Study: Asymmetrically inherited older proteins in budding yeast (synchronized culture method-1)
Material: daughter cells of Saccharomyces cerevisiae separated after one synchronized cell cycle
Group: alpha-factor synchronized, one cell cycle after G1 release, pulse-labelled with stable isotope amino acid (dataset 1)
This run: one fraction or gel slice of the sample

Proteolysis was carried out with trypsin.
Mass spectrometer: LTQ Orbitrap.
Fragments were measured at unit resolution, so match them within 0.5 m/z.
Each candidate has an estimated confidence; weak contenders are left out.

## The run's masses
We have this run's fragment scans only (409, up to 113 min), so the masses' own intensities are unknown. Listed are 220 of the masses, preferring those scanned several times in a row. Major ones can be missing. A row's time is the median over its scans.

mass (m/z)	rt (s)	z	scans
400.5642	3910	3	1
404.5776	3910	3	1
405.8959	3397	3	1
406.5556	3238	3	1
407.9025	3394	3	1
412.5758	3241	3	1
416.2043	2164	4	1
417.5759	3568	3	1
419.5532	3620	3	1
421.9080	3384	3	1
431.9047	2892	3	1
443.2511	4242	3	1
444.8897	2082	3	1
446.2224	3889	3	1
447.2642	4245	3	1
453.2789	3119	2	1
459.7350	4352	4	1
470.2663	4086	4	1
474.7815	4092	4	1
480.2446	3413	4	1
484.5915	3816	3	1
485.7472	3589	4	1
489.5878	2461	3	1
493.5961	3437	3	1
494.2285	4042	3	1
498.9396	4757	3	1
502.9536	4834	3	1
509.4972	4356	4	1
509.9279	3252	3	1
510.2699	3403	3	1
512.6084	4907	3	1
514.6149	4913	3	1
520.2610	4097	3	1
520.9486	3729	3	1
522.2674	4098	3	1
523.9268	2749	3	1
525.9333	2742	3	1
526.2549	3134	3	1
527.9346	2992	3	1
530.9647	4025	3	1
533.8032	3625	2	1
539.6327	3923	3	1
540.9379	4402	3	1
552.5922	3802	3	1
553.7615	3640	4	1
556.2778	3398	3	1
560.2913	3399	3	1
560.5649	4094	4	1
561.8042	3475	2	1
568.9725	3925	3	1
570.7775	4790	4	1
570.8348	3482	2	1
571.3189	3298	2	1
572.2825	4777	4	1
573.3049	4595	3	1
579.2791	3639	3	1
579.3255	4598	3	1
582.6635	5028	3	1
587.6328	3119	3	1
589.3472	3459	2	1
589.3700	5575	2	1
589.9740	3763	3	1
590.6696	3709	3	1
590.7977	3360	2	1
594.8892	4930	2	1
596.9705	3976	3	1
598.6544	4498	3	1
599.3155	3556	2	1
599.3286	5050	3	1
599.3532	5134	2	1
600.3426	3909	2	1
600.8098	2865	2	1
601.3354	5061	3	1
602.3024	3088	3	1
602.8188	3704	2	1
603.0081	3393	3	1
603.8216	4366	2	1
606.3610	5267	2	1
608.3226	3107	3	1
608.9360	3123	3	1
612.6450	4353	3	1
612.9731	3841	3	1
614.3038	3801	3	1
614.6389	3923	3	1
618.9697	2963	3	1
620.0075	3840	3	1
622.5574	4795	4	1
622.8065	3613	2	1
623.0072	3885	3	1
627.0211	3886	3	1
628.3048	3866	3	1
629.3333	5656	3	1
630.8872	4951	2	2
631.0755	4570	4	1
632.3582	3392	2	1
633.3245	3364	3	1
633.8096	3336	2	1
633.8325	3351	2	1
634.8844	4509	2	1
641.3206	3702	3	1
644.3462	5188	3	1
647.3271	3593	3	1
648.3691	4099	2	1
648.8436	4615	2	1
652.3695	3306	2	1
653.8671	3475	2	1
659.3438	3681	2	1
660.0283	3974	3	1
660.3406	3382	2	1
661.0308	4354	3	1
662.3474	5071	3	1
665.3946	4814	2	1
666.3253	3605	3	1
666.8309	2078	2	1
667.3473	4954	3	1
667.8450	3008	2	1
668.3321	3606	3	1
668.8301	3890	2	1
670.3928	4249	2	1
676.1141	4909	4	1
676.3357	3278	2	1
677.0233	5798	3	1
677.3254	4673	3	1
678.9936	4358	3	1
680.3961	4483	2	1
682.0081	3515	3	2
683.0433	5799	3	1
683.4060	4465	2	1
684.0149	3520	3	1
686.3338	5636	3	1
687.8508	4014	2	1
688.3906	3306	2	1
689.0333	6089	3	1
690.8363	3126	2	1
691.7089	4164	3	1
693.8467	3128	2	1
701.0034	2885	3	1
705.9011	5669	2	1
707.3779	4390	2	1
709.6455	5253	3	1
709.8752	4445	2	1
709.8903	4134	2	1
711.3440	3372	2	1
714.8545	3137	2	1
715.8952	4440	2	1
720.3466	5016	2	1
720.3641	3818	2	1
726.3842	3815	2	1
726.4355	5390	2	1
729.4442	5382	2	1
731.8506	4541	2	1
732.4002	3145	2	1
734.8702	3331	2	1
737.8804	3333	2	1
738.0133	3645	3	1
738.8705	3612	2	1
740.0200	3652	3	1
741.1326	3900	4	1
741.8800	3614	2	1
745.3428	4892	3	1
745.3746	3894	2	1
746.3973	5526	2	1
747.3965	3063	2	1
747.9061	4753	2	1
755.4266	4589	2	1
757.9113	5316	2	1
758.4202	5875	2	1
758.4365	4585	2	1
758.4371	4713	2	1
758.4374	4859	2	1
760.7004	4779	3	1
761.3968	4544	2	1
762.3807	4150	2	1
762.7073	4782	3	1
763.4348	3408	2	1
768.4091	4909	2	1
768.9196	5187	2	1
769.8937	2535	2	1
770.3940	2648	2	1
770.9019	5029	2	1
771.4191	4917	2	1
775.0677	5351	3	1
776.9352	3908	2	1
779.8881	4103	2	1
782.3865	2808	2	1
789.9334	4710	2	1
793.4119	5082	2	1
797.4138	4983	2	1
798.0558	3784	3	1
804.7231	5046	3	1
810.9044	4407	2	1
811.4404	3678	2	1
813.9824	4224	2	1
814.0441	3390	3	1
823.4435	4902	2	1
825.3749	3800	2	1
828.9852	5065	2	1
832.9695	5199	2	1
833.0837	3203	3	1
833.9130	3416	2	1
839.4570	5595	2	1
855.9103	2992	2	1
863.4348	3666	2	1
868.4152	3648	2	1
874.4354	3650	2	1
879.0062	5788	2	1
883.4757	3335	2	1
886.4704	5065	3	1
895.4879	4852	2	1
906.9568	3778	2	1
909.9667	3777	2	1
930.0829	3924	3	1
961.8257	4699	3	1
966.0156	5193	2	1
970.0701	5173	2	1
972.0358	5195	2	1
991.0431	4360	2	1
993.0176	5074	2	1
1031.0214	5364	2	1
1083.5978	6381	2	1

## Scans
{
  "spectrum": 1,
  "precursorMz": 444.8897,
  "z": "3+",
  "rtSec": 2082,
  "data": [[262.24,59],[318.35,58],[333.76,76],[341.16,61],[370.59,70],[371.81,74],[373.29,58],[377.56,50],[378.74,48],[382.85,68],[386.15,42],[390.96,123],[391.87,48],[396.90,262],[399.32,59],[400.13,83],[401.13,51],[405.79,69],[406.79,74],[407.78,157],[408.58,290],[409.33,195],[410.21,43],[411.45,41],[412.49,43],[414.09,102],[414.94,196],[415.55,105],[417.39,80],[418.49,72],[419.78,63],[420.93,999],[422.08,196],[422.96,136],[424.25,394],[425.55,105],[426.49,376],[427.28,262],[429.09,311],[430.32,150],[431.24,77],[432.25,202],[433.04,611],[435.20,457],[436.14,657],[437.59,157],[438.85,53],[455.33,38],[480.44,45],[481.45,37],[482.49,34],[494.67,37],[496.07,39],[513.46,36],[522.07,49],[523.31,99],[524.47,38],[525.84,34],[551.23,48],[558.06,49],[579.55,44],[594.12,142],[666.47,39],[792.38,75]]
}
Rank 1: TGHIAADGSVYNK
Confidence: probable, 95%
Fragment matches:
b9-H2O 2+: 396.90
y3: 424.25
y4: 523.31
y4 isotope: 524.47
b6: 551.23
b12 2+: 594.12
b7: 666.47

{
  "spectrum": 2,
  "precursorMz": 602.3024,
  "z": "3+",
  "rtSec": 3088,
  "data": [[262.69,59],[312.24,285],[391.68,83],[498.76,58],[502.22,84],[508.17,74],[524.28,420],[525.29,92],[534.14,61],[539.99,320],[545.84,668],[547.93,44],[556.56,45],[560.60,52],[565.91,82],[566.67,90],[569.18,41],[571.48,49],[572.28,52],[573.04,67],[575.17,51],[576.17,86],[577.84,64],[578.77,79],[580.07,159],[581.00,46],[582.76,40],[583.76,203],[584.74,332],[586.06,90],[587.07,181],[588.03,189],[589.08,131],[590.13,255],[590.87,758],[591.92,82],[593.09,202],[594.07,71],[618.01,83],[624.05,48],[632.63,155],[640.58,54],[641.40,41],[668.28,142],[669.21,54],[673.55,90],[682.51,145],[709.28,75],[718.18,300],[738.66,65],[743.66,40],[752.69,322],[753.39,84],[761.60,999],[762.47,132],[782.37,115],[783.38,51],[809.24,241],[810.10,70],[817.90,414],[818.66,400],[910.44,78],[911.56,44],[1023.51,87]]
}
Rank 1: GLLSAEHTTLNGSPDHR
Confidence: secure, 99%
Fragment matches:
y4 2+: 262.69
y2: 312.24
y7 2+: 391.68
y9 2+: 498.76
y4: 524.28
y4 isotope: 525.29
y15 3+: 545.84
y11 2+: 618.01
y6: 668.28
y6 isotope: 669.21
y12-H2O 2+: 673.55
y12 2+: 682.51
y13 2+: 718.18
y14 2+: 761.60
y7: 782.37
y7 isotope: 783.38
y15 2+: 817.90
b9: 910.44
b9 isotope: 911.56
b10: 1023.51

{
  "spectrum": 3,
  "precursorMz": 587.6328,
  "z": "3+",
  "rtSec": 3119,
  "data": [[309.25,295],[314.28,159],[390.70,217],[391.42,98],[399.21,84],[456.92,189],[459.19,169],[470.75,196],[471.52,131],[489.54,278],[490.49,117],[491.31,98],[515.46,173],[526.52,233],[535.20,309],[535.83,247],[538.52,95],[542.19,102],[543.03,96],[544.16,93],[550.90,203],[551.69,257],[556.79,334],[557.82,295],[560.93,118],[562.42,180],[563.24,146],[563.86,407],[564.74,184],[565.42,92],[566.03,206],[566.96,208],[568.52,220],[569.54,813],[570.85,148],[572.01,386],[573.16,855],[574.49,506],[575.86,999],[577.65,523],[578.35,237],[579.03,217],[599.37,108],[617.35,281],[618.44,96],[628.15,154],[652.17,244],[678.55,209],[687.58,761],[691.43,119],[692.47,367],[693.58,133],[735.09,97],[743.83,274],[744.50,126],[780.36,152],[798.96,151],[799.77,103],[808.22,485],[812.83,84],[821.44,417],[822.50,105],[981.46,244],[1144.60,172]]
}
Rank 1: HTHIQYC[+57.0215]ELNAIQK[+6.0201]
Confidence: secure, 99%
Fragment matches:
b5 2+: 309.25
b6 2+: 390.70
b7 2+: 470.75
b8 2+: 535.20
y13 3+: 542.19
y9 2+: 573.16
b5-H2O: 599.37
b5: 617.35
b5 isotope: 618.44
y6: 692.47
b6: 780.36
y13 2+: 812.83
y7: 821.44
y7 isotope: 822.50
y8: 981.46
y9: 1144.60

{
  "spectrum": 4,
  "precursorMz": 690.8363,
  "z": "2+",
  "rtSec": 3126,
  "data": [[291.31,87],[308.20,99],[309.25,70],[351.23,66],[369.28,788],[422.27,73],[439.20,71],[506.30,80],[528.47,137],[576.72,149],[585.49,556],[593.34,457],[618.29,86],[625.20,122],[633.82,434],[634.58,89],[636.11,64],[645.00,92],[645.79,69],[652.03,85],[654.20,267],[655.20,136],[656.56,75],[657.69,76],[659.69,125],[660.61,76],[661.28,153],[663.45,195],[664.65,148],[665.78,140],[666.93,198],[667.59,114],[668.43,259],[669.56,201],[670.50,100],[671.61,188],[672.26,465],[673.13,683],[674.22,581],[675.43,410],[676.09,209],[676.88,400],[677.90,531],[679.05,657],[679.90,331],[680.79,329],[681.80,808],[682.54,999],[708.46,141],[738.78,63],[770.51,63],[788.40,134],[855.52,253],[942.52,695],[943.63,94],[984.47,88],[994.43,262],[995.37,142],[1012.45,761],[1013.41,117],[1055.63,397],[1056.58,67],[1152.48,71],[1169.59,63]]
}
Rank 1: NPNLSFDSHPPR
Confidence: secure, 99%
Fragment matches:
b3-H2O: 308.20
y3-H2O: 351.23
y3: 369.28
b4-NH3: 422.27
b4: 439.20
y4: 506.30
y9 2+: 528.47
y10 2+: 585.49
y5: 593.34
y11 2+: 633.82
prec-H2O 2+: 681.80
y6: 708.46
b7-H2O: 770.51
b7: 788.40
y7: 855.52
y8: 942.52
y8 isotope: 943.63
a9: 984.47
b9-H2O: 994.43
b9-H2O isotope: 995.37
b9: 1012.45
b9 isotope: 1013.41
y9: 1055.63
y9 isotope: 1056.58
y10-NH3: 1152.48
y10: 1169.59

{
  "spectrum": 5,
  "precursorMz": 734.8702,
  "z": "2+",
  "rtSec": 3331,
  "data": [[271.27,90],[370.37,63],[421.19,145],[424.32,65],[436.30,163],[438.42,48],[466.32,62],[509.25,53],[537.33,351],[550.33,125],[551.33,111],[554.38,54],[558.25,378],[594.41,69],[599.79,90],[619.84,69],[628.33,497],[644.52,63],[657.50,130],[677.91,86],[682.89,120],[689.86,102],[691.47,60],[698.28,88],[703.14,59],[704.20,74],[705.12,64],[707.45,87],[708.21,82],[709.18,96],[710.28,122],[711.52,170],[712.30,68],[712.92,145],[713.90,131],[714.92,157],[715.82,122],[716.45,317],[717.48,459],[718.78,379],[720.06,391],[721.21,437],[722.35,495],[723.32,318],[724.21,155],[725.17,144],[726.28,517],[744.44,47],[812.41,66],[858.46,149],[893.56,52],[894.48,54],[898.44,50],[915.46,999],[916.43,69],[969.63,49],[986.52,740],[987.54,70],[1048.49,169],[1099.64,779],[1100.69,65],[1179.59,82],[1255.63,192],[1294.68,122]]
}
Rank 1: NVGVLAGNSVHMDR
Confidence: secure, 99%
Fragment matches:
b3: 271.27
b4: 370.37
y3: 421.19
b5-NH3: 466.32
b6-NH3: 537.33
y10 2+: 550.33
b6: 554.38
y4: 558.25
b7-NH3: 594.41
y11 2+: 599.79
y12 2+: 628.33
y5: 657.50
y13 2+: 677.91
b8-H2O: 707.45
prec-H2O 2+: 726.28
y6: 744.44
b9: 812.41
y7: 858.46
b10-H2O: 893.56
b10-NH3: 894.48
y8-NH3: 898.44
y8: 915.46
y8 isotope: 916.43
y9: 986.52
y9 isotope: 987.54
b11: 1048.49
y10: 1099.64
y10 isotope: 1100.69
b12: 1179.59
y12: 1255.63
b13: 1294.68

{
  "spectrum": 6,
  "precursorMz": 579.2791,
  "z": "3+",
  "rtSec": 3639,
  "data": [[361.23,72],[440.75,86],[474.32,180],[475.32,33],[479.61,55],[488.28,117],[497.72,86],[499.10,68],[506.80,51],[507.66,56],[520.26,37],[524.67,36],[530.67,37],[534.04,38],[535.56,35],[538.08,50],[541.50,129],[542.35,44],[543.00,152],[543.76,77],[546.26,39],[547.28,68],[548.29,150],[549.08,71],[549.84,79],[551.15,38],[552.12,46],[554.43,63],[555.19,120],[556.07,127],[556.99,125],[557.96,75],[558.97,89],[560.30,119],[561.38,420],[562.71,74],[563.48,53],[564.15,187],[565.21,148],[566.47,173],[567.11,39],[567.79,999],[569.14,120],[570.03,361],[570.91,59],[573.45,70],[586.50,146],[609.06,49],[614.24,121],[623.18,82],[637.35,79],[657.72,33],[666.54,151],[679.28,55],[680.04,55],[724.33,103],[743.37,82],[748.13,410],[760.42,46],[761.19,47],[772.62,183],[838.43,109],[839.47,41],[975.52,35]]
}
Rank 1: QLYC[+57.0215]PVHNSYLADR
Confidence: secure, 99%
Fragment matches:
y3: 361.23
b7-H2O 2+: 440.75
y4: 474.32
y4 isotope: 475.32
y8 2+: 488.28
b8-H2O 2+: 497.72
b8 2+: 506.80
b4-H2O: 547.28
b4-NH3: 548.29
y10 2+: 586.50
y5: 637.35
y11 2+: 666.54
y6: 724.33
b6-H2O: 743.37
y12 2+: 748.13
y7: 838.43
y7 isotope: 839.47
y8: 975.52

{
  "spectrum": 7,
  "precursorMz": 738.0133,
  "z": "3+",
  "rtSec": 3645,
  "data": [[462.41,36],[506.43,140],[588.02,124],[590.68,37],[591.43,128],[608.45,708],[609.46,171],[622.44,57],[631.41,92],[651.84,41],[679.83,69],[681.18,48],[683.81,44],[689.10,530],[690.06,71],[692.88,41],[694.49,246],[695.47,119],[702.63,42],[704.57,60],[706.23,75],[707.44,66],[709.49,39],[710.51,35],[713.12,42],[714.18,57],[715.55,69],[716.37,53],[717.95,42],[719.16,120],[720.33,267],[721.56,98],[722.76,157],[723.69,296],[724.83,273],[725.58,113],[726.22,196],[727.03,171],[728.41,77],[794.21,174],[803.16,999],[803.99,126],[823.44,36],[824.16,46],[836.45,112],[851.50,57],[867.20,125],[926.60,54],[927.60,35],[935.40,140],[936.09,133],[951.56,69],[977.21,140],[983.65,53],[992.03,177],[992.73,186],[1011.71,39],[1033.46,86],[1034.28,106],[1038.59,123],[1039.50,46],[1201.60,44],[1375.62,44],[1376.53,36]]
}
Rank 1: TQIHSHFC[+57.0215]YSDLDPNHIK
Confidence: secure, 99%
Fragment matches:
b4-H2O: 462.41
b8 2+: 506.43
b9 2+: 588.02
y5-NH3: 591.43
y5: 608.45
y5 isotope: 609.46
b10 2+: 631.41
b11 2+: 689.10
y6: 723.69
b13 2+: 803.16
y7: 836.45
y14 2+: 867.20
y15 2+: 935.40
y8: 951.56
b16 2+: 977.21
y16 2+: 992.03
b8: 1011.71
b17 2+: 1033.46
y9: 1038.59
y9 isotope: 1039.50
y10: 1201.60

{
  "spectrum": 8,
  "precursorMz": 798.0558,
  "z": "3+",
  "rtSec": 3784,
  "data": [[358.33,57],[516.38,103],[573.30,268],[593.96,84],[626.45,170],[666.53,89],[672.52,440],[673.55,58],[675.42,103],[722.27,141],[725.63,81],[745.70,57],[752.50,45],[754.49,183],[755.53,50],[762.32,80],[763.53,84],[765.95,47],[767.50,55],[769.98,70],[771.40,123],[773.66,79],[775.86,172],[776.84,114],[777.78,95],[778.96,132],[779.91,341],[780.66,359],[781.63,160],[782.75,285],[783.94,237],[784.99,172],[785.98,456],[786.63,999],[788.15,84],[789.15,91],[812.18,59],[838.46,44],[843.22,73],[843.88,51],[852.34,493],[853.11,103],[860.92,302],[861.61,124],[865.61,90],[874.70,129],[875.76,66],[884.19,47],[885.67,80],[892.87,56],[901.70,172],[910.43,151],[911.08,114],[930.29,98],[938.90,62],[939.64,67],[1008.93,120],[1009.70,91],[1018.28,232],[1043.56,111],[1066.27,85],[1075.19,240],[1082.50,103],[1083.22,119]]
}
Rank 1: QGTFHASISQEYGTNVVGGTNPK
Confidence: secure, 99%
Fragment matches:
y3: 358.33
y5: 516.38
y6: 573.30
b11 2+: 593.96
b12-H2O 2+: 666.53
y7: 672.52
y7 isotope: 673.55
b12 2+: 675.42
b14 2+ or y8-NH3: 754.49
y8: 771.40
y15 2+: 775.86
b16-H2O 2+ or b16-NH3 2+: 852.34
b16 2+: 860.92
y9: 885.67
b17 2+: 910.43
b18 2+: 938.90
b20 2+: 1018.28
y11: 1043.56
b21 2+: 1075.19

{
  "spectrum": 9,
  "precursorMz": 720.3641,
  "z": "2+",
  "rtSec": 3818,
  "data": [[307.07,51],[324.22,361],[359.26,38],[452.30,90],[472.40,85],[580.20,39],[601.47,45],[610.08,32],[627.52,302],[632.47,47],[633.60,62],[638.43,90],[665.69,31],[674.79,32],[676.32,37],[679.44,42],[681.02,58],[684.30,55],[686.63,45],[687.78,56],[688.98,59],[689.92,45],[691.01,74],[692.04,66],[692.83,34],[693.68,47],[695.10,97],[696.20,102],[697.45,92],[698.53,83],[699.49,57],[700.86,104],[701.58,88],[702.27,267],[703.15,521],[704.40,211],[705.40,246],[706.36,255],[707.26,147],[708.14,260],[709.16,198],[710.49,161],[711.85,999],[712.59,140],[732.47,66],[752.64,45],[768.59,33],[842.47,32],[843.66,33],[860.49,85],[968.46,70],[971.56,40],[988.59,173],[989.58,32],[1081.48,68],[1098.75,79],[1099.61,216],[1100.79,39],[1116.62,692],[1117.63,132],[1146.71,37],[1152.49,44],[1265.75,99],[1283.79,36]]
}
Rank 1: WHQQQMELALR
Confidence: secure, 99%
Fragment matches:
b2: 324.22
y3: 359.26
b3: 452.30
y4: 472.40
b4: 580.20
y5: 601.47
y10 2+: 627.52
prec-H2O 2+: 711.85
y6: 732.47
y7-H2O: 842.47
y7: 860.49
b7: 968.46
y8-NH3: 971.56
y8: 988.59
y8 isotope: 989.58
b8: 1081.48
y9-H2O: 1098.75
y9-NH3: 1099.61
y9-NH3 isotope: 1100.79
y9: 1116.62
y9 isotope: 1117.63
b9: 1152.49
b10: 1265.75

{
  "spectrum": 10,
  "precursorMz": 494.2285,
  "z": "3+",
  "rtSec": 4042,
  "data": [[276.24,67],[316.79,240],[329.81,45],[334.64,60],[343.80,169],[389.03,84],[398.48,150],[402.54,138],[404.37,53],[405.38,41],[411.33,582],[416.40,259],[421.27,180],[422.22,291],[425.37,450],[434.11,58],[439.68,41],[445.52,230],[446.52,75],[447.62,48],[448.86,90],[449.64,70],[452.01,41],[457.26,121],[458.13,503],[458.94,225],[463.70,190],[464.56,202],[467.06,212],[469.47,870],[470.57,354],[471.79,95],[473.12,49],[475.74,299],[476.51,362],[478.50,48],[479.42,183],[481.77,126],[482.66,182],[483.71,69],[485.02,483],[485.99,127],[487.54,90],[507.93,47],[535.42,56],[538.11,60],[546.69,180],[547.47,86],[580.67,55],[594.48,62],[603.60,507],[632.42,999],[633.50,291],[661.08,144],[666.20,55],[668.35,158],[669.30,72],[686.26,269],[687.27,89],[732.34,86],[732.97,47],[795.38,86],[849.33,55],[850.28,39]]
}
Rank 1: C[+57.0215]DIC[+57.0215]HYPIQFK
Confidence: secure, 99%
Fragment matches:
y5 2+: 316.79
b5 2+: 343.80
b3: 389.03
y6 2+: 398.48
b6-H2O 2+: 416.40
y3: 422.22
b6 2+: 425.37
y7 2+: 467.06
y4: 535.42
y8 2+: 546.69
y9 2+: 603.60
y5: 632.42
y5 isotope: 633.50
y10 2+: 661.08
b5: 686.26
b5 isotope: 687.27
y6: 795.38
b6: 849.33

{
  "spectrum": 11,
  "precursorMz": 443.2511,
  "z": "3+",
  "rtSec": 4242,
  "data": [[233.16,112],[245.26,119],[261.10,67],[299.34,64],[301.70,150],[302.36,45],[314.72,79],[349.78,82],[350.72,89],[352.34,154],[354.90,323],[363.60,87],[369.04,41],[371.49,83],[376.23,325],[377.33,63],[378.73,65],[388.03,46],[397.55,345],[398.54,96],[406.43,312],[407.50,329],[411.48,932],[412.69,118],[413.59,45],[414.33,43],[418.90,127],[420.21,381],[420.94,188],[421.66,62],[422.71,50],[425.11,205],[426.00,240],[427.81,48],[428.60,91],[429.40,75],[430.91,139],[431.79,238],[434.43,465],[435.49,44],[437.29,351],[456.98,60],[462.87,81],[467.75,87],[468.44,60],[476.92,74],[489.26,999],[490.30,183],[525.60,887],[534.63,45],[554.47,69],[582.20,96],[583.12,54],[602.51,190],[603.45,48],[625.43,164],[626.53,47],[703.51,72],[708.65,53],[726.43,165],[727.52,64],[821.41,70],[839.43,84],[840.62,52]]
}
Rank 1: FIHGVATLLNDK
Confidence: secure, 99%
Fragment matches:
a2: 233.16
b2: 261.10
y5 2+: 301.70
y6 2+: 352.34
b7-H2O 2+: 354.90
b7 2+: 363.60
y3: 376.23
y3 isotope: 377.33
b8-H2O 2+: 411.48
b8 2+: 420.21
b9 2+: 476.92
y4: 489.26
y4 isotope: 490.30
b5: 554.47
y5: 602.51
y5 isotope: 603.45
b6: 625.43
b6 isotope: 626.53
y6: 703.51
b7: 726.43
b7 isotope: 727.52
b8: 839.43
b8 isotope: 840.62

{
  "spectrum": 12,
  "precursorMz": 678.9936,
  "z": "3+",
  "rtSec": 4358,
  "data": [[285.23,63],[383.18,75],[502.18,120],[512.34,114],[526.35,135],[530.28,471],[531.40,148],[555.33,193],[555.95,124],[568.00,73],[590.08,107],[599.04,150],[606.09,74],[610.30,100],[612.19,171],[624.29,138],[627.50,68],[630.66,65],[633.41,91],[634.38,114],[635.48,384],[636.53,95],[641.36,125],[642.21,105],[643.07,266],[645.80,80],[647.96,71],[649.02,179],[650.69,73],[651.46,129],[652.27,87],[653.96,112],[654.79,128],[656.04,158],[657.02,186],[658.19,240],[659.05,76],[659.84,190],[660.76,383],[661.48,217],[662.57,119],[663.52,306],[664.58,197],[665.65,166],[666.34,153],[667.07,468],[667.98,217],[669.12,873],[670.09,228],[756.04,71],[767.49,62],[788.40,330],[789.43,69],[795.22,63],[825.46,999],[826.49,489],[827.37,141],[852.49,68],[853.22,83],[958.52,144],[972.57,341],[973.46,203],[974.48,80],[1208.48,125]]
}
Rank 1: SDKDHIAFYGIFDGHGGAK
Confidence: probable, 90%
Fragment matches:
y6: 526.35
b9-H2O 2+: 530.28
b10 2+: 568.00
b11 2+ or y7-NH3: 624.29
y7: 641.36
y13-H2O 2+: 661.48
b7: 767.49
y8: 788.40
y8 isotope: 789.43
y15 2+: 795.22
b15 2+: 852.49
y16 2+: 853.22
y10: 958.52

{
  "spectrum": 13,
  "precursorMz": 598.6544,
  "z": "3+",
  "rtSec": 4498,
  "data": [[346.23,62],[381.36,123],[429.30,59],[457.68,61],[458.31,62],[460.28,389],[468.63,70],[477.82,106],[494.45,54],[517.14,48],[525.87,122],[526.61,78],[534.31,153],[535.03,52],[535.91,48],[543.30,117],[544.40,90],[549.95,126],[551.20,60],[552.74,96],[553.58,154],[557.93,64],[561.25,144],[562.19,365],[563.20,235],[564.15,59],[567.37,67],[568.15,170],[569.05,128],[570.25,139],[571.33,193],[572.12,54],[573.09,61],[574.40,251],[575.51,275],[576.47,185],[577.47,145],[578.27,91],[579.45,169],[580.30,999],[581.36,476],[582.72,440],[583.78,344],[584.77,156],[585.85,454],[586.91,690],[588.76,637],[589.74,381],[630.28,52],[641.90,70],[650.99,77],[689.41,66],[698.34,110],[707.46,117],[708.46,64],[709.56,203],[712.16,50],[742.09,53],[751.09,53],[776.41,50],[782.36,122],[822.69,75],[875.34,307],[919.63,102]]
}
Rank 1: SHEIYSGTPIQSISLR[+6.0201]
Confidence: secure, 99%
Fragment matches:
y3: 381.36
y8 2+: 460.28
b9-H2O 2+: 477.82
y4: 494.45
b10-H2O 2+: 534.31
b10 2+: 543.30
y11 2+: 582.72
b5: 630.28
b12 2+: 650.99
b13-H2O 2+: 698.34
b13 2+: 707.46
y6: 709.56
b14 2+: 751.09
y7: 822.69
b8: 875.34
y8: 919.63

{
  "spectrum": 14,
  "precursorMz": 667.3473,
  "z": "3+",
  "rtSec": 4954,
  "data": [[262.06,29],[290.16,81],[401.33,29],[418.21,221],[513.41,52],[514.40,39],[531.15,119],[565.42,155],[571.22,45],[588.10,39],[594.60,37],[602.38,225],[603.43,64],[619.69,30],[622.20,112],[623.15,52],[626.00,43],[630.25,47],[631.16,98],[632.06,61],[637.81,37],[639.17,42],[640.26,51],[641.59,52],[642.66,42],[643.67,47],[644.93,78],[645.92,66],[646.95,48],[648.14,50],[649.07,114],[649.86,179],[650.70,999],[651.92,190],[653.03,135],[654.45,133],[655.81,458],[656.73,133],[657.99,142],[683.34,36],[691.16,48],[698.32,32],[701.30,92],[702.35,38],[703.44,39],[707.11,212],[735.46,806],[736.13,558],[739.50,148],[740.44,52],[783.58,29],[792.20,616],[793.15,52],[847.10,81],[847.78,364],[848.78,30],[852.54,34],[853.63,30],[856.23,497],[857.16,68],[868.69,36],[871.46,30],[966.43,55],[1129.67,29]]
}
Rank 1: C[+57.0215]EQLGIGLYNLHPGSTLK
Confidence: secure, 99%
Fragment matches:
a2: 262.06
b2: 290.16
b3: 418.21
b4: 531.15
y10 2+: 565.42
y6: 602.38
y6 isotope: 603.43
y12 2+: 650.70
b6-H2O: 683.34
b6: 701.30
b6 isotope: 702.35
y13 2+: 707.11
y14 2+: 735.46
y7: 739.50
y15 2+: 792.20
y16-H2O 2+: 847.10
y8: 852.54
y16 2+: 856.23
b8: 871.46
y10: 1129.67

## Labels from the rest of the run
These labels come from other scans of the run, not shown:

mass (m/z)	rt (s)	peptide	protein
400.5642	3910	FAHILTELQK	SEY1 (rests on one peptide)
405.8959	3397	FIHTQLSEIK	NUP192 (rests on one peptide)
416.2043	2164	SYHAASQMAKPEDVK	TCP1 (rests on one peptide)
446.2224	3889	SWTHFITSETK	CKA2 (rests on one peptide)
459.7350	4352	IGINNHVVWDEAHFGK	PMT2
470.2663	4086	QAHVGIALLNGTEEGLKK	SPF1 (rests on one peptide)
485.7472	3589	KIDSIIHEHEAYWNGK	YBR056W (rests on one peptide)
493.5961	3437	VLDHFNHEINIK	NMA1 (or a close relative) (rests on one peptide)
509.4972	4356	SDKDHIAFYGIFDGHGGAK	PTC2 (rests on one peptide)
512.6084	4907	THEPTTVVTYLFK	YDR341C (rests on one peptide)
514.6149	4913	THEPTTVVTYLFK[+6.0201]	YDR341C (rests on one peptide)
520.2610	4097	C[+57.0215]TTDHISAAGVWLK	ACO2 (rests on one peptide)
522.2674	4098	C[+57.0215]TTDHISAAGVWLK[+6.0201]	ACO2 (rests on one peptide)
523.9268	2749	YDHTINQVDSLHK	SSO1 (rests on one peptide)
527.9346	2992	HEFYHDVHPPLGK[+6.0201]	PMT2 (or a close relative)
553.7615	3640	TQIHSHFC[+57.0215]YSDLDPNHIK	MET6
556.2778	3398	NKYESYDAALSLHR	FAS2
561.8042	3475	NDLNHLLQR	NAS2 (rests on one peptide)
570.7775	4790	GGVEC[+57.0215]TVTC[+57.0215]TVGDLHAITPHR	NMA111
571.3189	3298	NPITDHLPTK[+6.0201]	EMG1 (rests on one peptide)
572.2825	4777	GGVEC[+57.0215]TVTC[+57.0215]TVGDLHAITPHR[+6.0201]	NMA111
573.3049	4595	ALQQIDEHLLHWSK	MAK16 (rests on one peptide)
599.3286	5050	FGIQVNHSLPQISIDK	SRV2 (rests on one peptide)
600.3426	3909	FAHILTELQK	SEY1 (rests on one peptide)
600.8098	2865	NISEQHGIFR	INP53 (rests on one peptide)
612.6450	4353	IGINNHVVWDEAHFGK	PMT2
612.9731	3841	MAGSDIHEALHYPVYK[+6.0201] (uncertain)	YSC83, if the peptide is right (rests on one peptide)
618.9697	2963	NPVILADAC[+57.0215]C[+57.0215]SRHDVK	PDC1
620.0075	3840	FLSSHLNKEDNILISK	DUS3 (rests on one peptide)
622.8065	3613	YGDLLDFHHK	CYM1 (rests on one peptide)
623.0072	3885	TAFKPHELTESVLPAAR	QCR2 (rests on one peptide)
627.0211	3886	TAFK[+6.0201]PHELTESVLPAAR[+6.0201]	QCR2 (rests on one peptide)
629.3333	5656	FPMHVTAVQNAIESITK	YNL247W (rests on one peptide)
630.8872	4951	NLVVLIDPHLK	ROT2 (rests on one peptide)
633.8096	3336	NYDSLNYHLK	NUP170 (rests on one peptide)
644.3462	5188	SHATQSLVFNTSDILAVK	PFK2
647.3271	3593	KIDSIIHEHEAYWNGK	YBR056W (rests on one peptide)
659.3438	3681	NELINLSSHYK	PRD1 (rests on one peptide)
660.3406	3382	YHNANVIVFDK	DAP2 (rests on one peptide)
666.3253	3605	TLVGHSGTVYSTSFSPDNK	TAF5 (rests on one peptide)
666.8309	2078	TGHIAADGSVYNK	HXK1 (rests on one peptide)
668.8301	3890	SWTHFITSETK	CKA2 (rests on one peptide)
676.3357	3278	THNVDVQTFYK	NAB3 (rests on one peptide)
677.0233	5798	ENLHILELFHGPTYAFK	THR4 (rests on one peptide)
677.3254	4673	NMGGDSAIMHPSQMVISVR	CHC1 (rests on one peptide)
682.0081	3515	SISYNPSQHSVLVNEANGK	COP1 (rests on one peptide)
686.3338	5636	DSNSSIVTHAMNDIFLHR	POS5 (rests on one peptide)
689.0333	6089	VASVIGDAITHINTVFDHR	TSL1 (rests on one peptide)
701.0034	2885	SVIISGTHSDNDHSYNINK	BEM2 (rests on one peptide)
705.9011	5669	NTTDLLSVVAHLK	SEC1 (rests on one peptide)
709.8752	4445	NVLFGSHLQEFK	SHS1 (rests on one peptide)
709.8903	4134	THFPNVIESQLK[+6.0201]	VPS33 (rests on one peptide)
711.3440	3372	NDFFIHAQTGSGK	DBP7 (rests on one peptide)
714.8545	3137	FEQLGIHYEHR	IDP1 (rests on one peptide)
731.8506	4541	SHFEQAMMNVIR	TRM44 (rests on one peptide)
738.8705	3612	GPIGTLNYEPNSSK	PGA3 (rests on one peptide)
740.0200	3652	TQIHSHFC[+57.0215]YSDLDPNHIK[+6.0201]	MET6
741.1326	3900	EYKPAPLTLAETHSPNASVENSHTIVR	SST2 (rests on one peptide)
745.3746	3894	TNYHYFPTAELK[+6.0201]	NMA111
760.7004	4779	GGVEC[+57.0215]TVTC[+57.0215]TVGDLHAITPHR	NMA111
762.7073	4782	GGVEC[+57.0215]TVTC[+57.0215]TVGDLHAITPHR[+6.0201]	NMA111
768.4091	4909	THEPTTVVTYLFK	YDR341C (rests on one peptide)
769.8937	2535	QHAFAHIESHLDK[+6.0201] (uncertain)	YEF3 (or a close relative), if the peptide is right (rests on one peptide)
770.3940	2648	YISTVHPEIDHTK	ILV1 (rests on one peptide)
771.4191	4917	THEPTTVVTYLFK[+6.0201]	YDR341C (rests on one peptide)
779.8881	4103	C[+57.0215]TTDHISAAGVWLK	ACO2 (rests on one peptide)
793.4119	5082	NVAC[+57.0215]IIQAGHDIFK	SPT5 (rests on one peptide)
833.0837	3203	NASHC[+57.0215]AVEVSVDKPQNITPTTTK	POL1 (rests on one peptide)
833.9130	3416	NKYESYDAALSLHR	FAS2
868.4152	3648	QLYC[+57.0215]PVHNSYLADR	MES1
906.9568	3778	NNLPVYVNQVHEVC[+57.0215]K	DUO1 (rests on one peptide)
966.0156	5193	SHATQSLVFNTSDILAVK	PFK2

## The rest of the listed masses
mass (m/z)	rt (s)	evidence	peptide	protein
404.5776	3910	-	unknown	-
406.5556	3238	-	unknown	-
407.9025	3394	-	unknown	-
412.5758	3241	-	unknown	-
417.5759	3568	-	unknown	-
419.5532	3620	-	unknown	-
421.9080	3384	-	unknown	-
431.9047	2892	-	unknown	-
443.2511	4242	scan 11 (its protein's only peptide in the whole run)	FIHGVATLLNDK	VTC4 (rests on one peptide)
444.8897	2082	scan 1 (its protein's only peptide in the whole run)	TGHIAADGSVYNK	HXK1 (rests on one peptide)
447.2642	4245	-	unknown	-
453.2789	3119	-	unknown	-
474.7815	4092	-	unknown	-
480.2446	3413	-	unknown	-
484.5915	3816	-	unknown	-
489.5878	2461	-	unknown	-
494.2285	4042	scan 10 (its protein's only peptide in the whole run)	C[+57.0215]DIC[+57.0215]HYPIQFK	SSM4 (rests on one peptide)
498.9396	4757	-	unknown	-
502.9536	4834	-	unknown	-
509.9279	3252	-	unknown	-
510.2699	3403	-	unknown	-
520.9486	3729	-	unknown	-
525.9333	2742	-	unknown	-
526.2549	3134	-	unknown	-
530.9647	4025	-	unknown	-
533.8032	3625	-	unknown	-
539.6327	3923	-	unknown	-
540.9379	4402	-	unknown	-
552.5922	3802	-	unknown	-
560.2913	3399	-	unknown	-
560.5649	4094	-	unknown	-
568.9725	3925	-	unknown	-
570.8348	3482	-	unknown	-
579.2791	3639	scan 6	QLYC[+57.0215]PVHNSYLADR	MES1
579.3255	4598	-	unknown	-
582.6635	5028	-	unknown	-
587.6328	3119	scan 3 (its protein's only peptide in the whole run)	HTHIQYC[+57.0215]ELNAIQK[+6.0201]	FUN30 (rests on one peptide)
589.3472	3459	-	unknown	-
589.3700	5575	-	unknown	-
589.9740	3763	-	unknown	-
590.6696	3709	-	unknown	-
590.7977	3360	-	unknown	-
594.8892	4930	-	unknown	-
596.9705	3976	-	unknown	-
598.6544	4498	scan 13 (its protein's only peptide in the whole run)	SHEIYSGTPIQSISLR[+6.0201]	DOT1 (rests on one peptide)
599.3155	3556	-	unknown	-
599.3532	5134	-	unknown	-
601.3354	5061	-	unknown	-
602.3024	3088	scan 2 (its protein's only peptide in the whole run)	GLLSAEHTTLNGSPDHR	NFS1 (rests on one peptide)
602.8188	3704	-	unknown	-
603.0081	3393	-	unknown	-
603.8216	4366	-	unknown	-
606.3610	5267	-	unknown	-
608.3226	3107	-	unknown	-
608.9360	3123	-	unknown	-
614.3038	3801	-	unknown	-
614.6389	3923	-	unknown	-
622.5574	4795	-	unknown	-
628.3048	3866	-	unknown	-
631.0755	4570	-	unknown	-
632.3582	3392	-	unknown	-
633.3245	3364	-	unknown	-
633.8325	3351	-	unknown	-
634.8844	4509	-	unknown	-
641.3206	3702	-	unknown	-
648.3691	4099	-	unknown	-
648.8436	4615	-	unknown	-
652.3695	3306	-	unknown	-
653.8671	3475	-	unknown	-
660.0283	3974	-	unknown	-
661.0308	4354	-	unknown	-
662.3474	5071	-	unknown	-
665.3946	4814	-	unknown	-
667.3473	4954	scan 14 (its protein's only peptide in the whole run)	C[+57.0215]EQLGIGLYNLHPGSTLK	APN1 (rests on one peptide)
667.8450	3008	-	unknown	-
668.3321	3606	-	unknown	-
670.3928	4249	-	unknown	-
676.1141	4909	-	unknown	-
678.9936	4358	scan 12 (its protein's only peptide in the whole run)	SDKDHIAFYGIFDGHGGAK	PTC2 (rests on one peptide)
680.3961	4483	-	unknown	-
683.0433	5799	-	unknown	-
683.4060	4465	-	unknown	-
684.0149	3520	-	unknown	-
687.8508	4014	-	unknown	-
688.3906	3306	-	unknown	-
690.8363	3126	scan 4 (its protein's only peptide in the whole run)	NPNLSFDSHPPR	TPS3 (rests on one peptide)
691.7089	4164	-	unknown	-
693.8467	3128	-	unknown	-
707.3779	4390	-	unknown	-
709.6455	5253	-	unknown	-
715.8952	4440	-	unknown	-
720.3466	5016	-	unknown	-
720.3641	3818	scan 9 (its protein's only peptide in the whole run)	WHQQQMELALR	NOT3 (rests on one peptide)
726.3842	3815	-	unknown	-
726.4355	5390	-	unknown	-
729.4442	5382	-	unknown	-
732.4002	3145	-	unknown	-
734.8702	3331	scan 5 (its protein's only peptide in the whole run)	NVGVLAGNSVHMDR	REX2 (rests on one peptide)
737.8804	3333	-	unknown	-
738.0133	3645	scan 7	TQIHSHFC[+57.0215]YSDLDPNHIK	MET6
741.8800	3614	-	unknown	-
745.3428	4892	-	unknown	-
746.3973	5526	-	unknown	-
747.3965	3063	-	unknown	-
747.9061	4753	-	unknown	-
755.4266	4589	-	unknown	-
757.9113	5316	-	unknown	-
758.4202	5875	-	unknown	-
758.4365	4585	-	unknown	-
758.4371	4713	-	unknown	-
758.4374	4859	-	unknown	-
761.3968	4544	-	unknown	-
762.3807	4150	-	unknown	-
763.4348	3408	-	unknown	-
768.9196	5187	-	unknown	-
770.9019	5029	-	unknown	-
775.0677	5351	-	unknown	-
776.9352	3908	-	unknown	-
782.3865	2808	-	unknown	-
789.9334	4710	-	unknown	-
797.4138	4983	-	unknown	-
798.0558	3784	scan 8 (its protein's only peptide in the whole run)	QGTFHASISQEYGTNVVGGTNPK	LSC1 (rests on one peptide)
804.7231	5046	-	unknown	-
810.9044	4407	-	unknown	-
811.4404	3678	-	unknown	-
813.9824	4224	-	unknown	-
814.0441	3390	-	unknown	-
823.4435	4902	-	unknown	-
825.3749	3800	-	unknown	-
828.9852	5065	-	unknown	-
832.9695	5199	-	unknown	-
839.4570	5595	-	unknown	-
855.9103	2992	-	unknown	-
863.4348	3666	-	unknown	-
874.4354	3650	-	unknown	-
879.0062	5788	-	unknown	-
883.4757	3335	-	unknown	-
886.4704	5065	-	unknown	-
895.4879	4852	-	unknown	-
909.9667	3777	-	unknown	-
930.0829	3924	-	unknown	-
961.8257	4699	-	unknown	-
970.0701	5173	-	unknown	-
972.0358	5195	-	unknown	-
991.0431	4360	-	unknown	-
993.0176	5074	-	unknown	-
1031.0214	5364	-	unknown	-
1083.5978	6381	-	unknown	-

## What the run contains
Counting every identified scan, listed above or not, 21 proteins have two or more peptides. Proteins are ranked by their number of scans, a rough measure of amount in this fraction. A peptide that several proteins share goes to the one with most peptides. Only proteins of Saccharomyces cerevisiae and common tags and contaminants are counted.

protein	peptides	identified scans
Enolase 2 (ENO2, P00925)	3	6
Pyruvate kinase 1 (CDC19, P00549)	4	4
Ribosome-associated molecular chaperone SSB2 (SSB2, P40150)	3	4
Fatty acid synthase subunit alpha (FAS2, P19097)	3	4
ATP-dependent 6-phosphofructokinase subunit beta (PFK2, P16862)	3	4
Pro-apoptotic serine protease NMA111 (NMA111, P53920)	2	4
5-methyltetrahydropteroyltriglutamate--homocysteine methyltransferase (MET6, P05694)	2	4
Large ribosomal subunit protein eL8A (RPL8A, P17076)	2	3
Dolichyl-phosphate-mannose--protein mannosyltransferase 2 (PMT2, P31382)	2	3
Acetolactate synthase small subunit, mitochondrial (ILV6, P25605)	2	3
Methionine--tRNA ligase, cytoplasmic (MES1, P00958)	2	3
Acetyl-CoA carboxylase (ACC1, Q00955)	2	2
Elongation factor 1-alpha (TEF1, P02994)	2	2
3-isopropylmalate dehydratase (LEU1, P07264)	2	2
Fructose-bisphosphate aldolase (FBA1, P14540)	2	2
Adenosylhomocysteinase (SAH1, P39954)	2	2
GMP synthase [glutamine-hydrolyzing] (GUA1, P38625)	2	2
Large ribosomal subunit protein uL3 (RPL3, P14126)	2	2
Pyruvate decarboxylase isozyme 1 (PDC1, P06169)	2	2
Phosphoglycerate kinase (PGK1, P00560)	2	2
Keratin, type II cytoskeletal 1 (KRT1, P04264, Homo sapiens), a common contaminant	2	2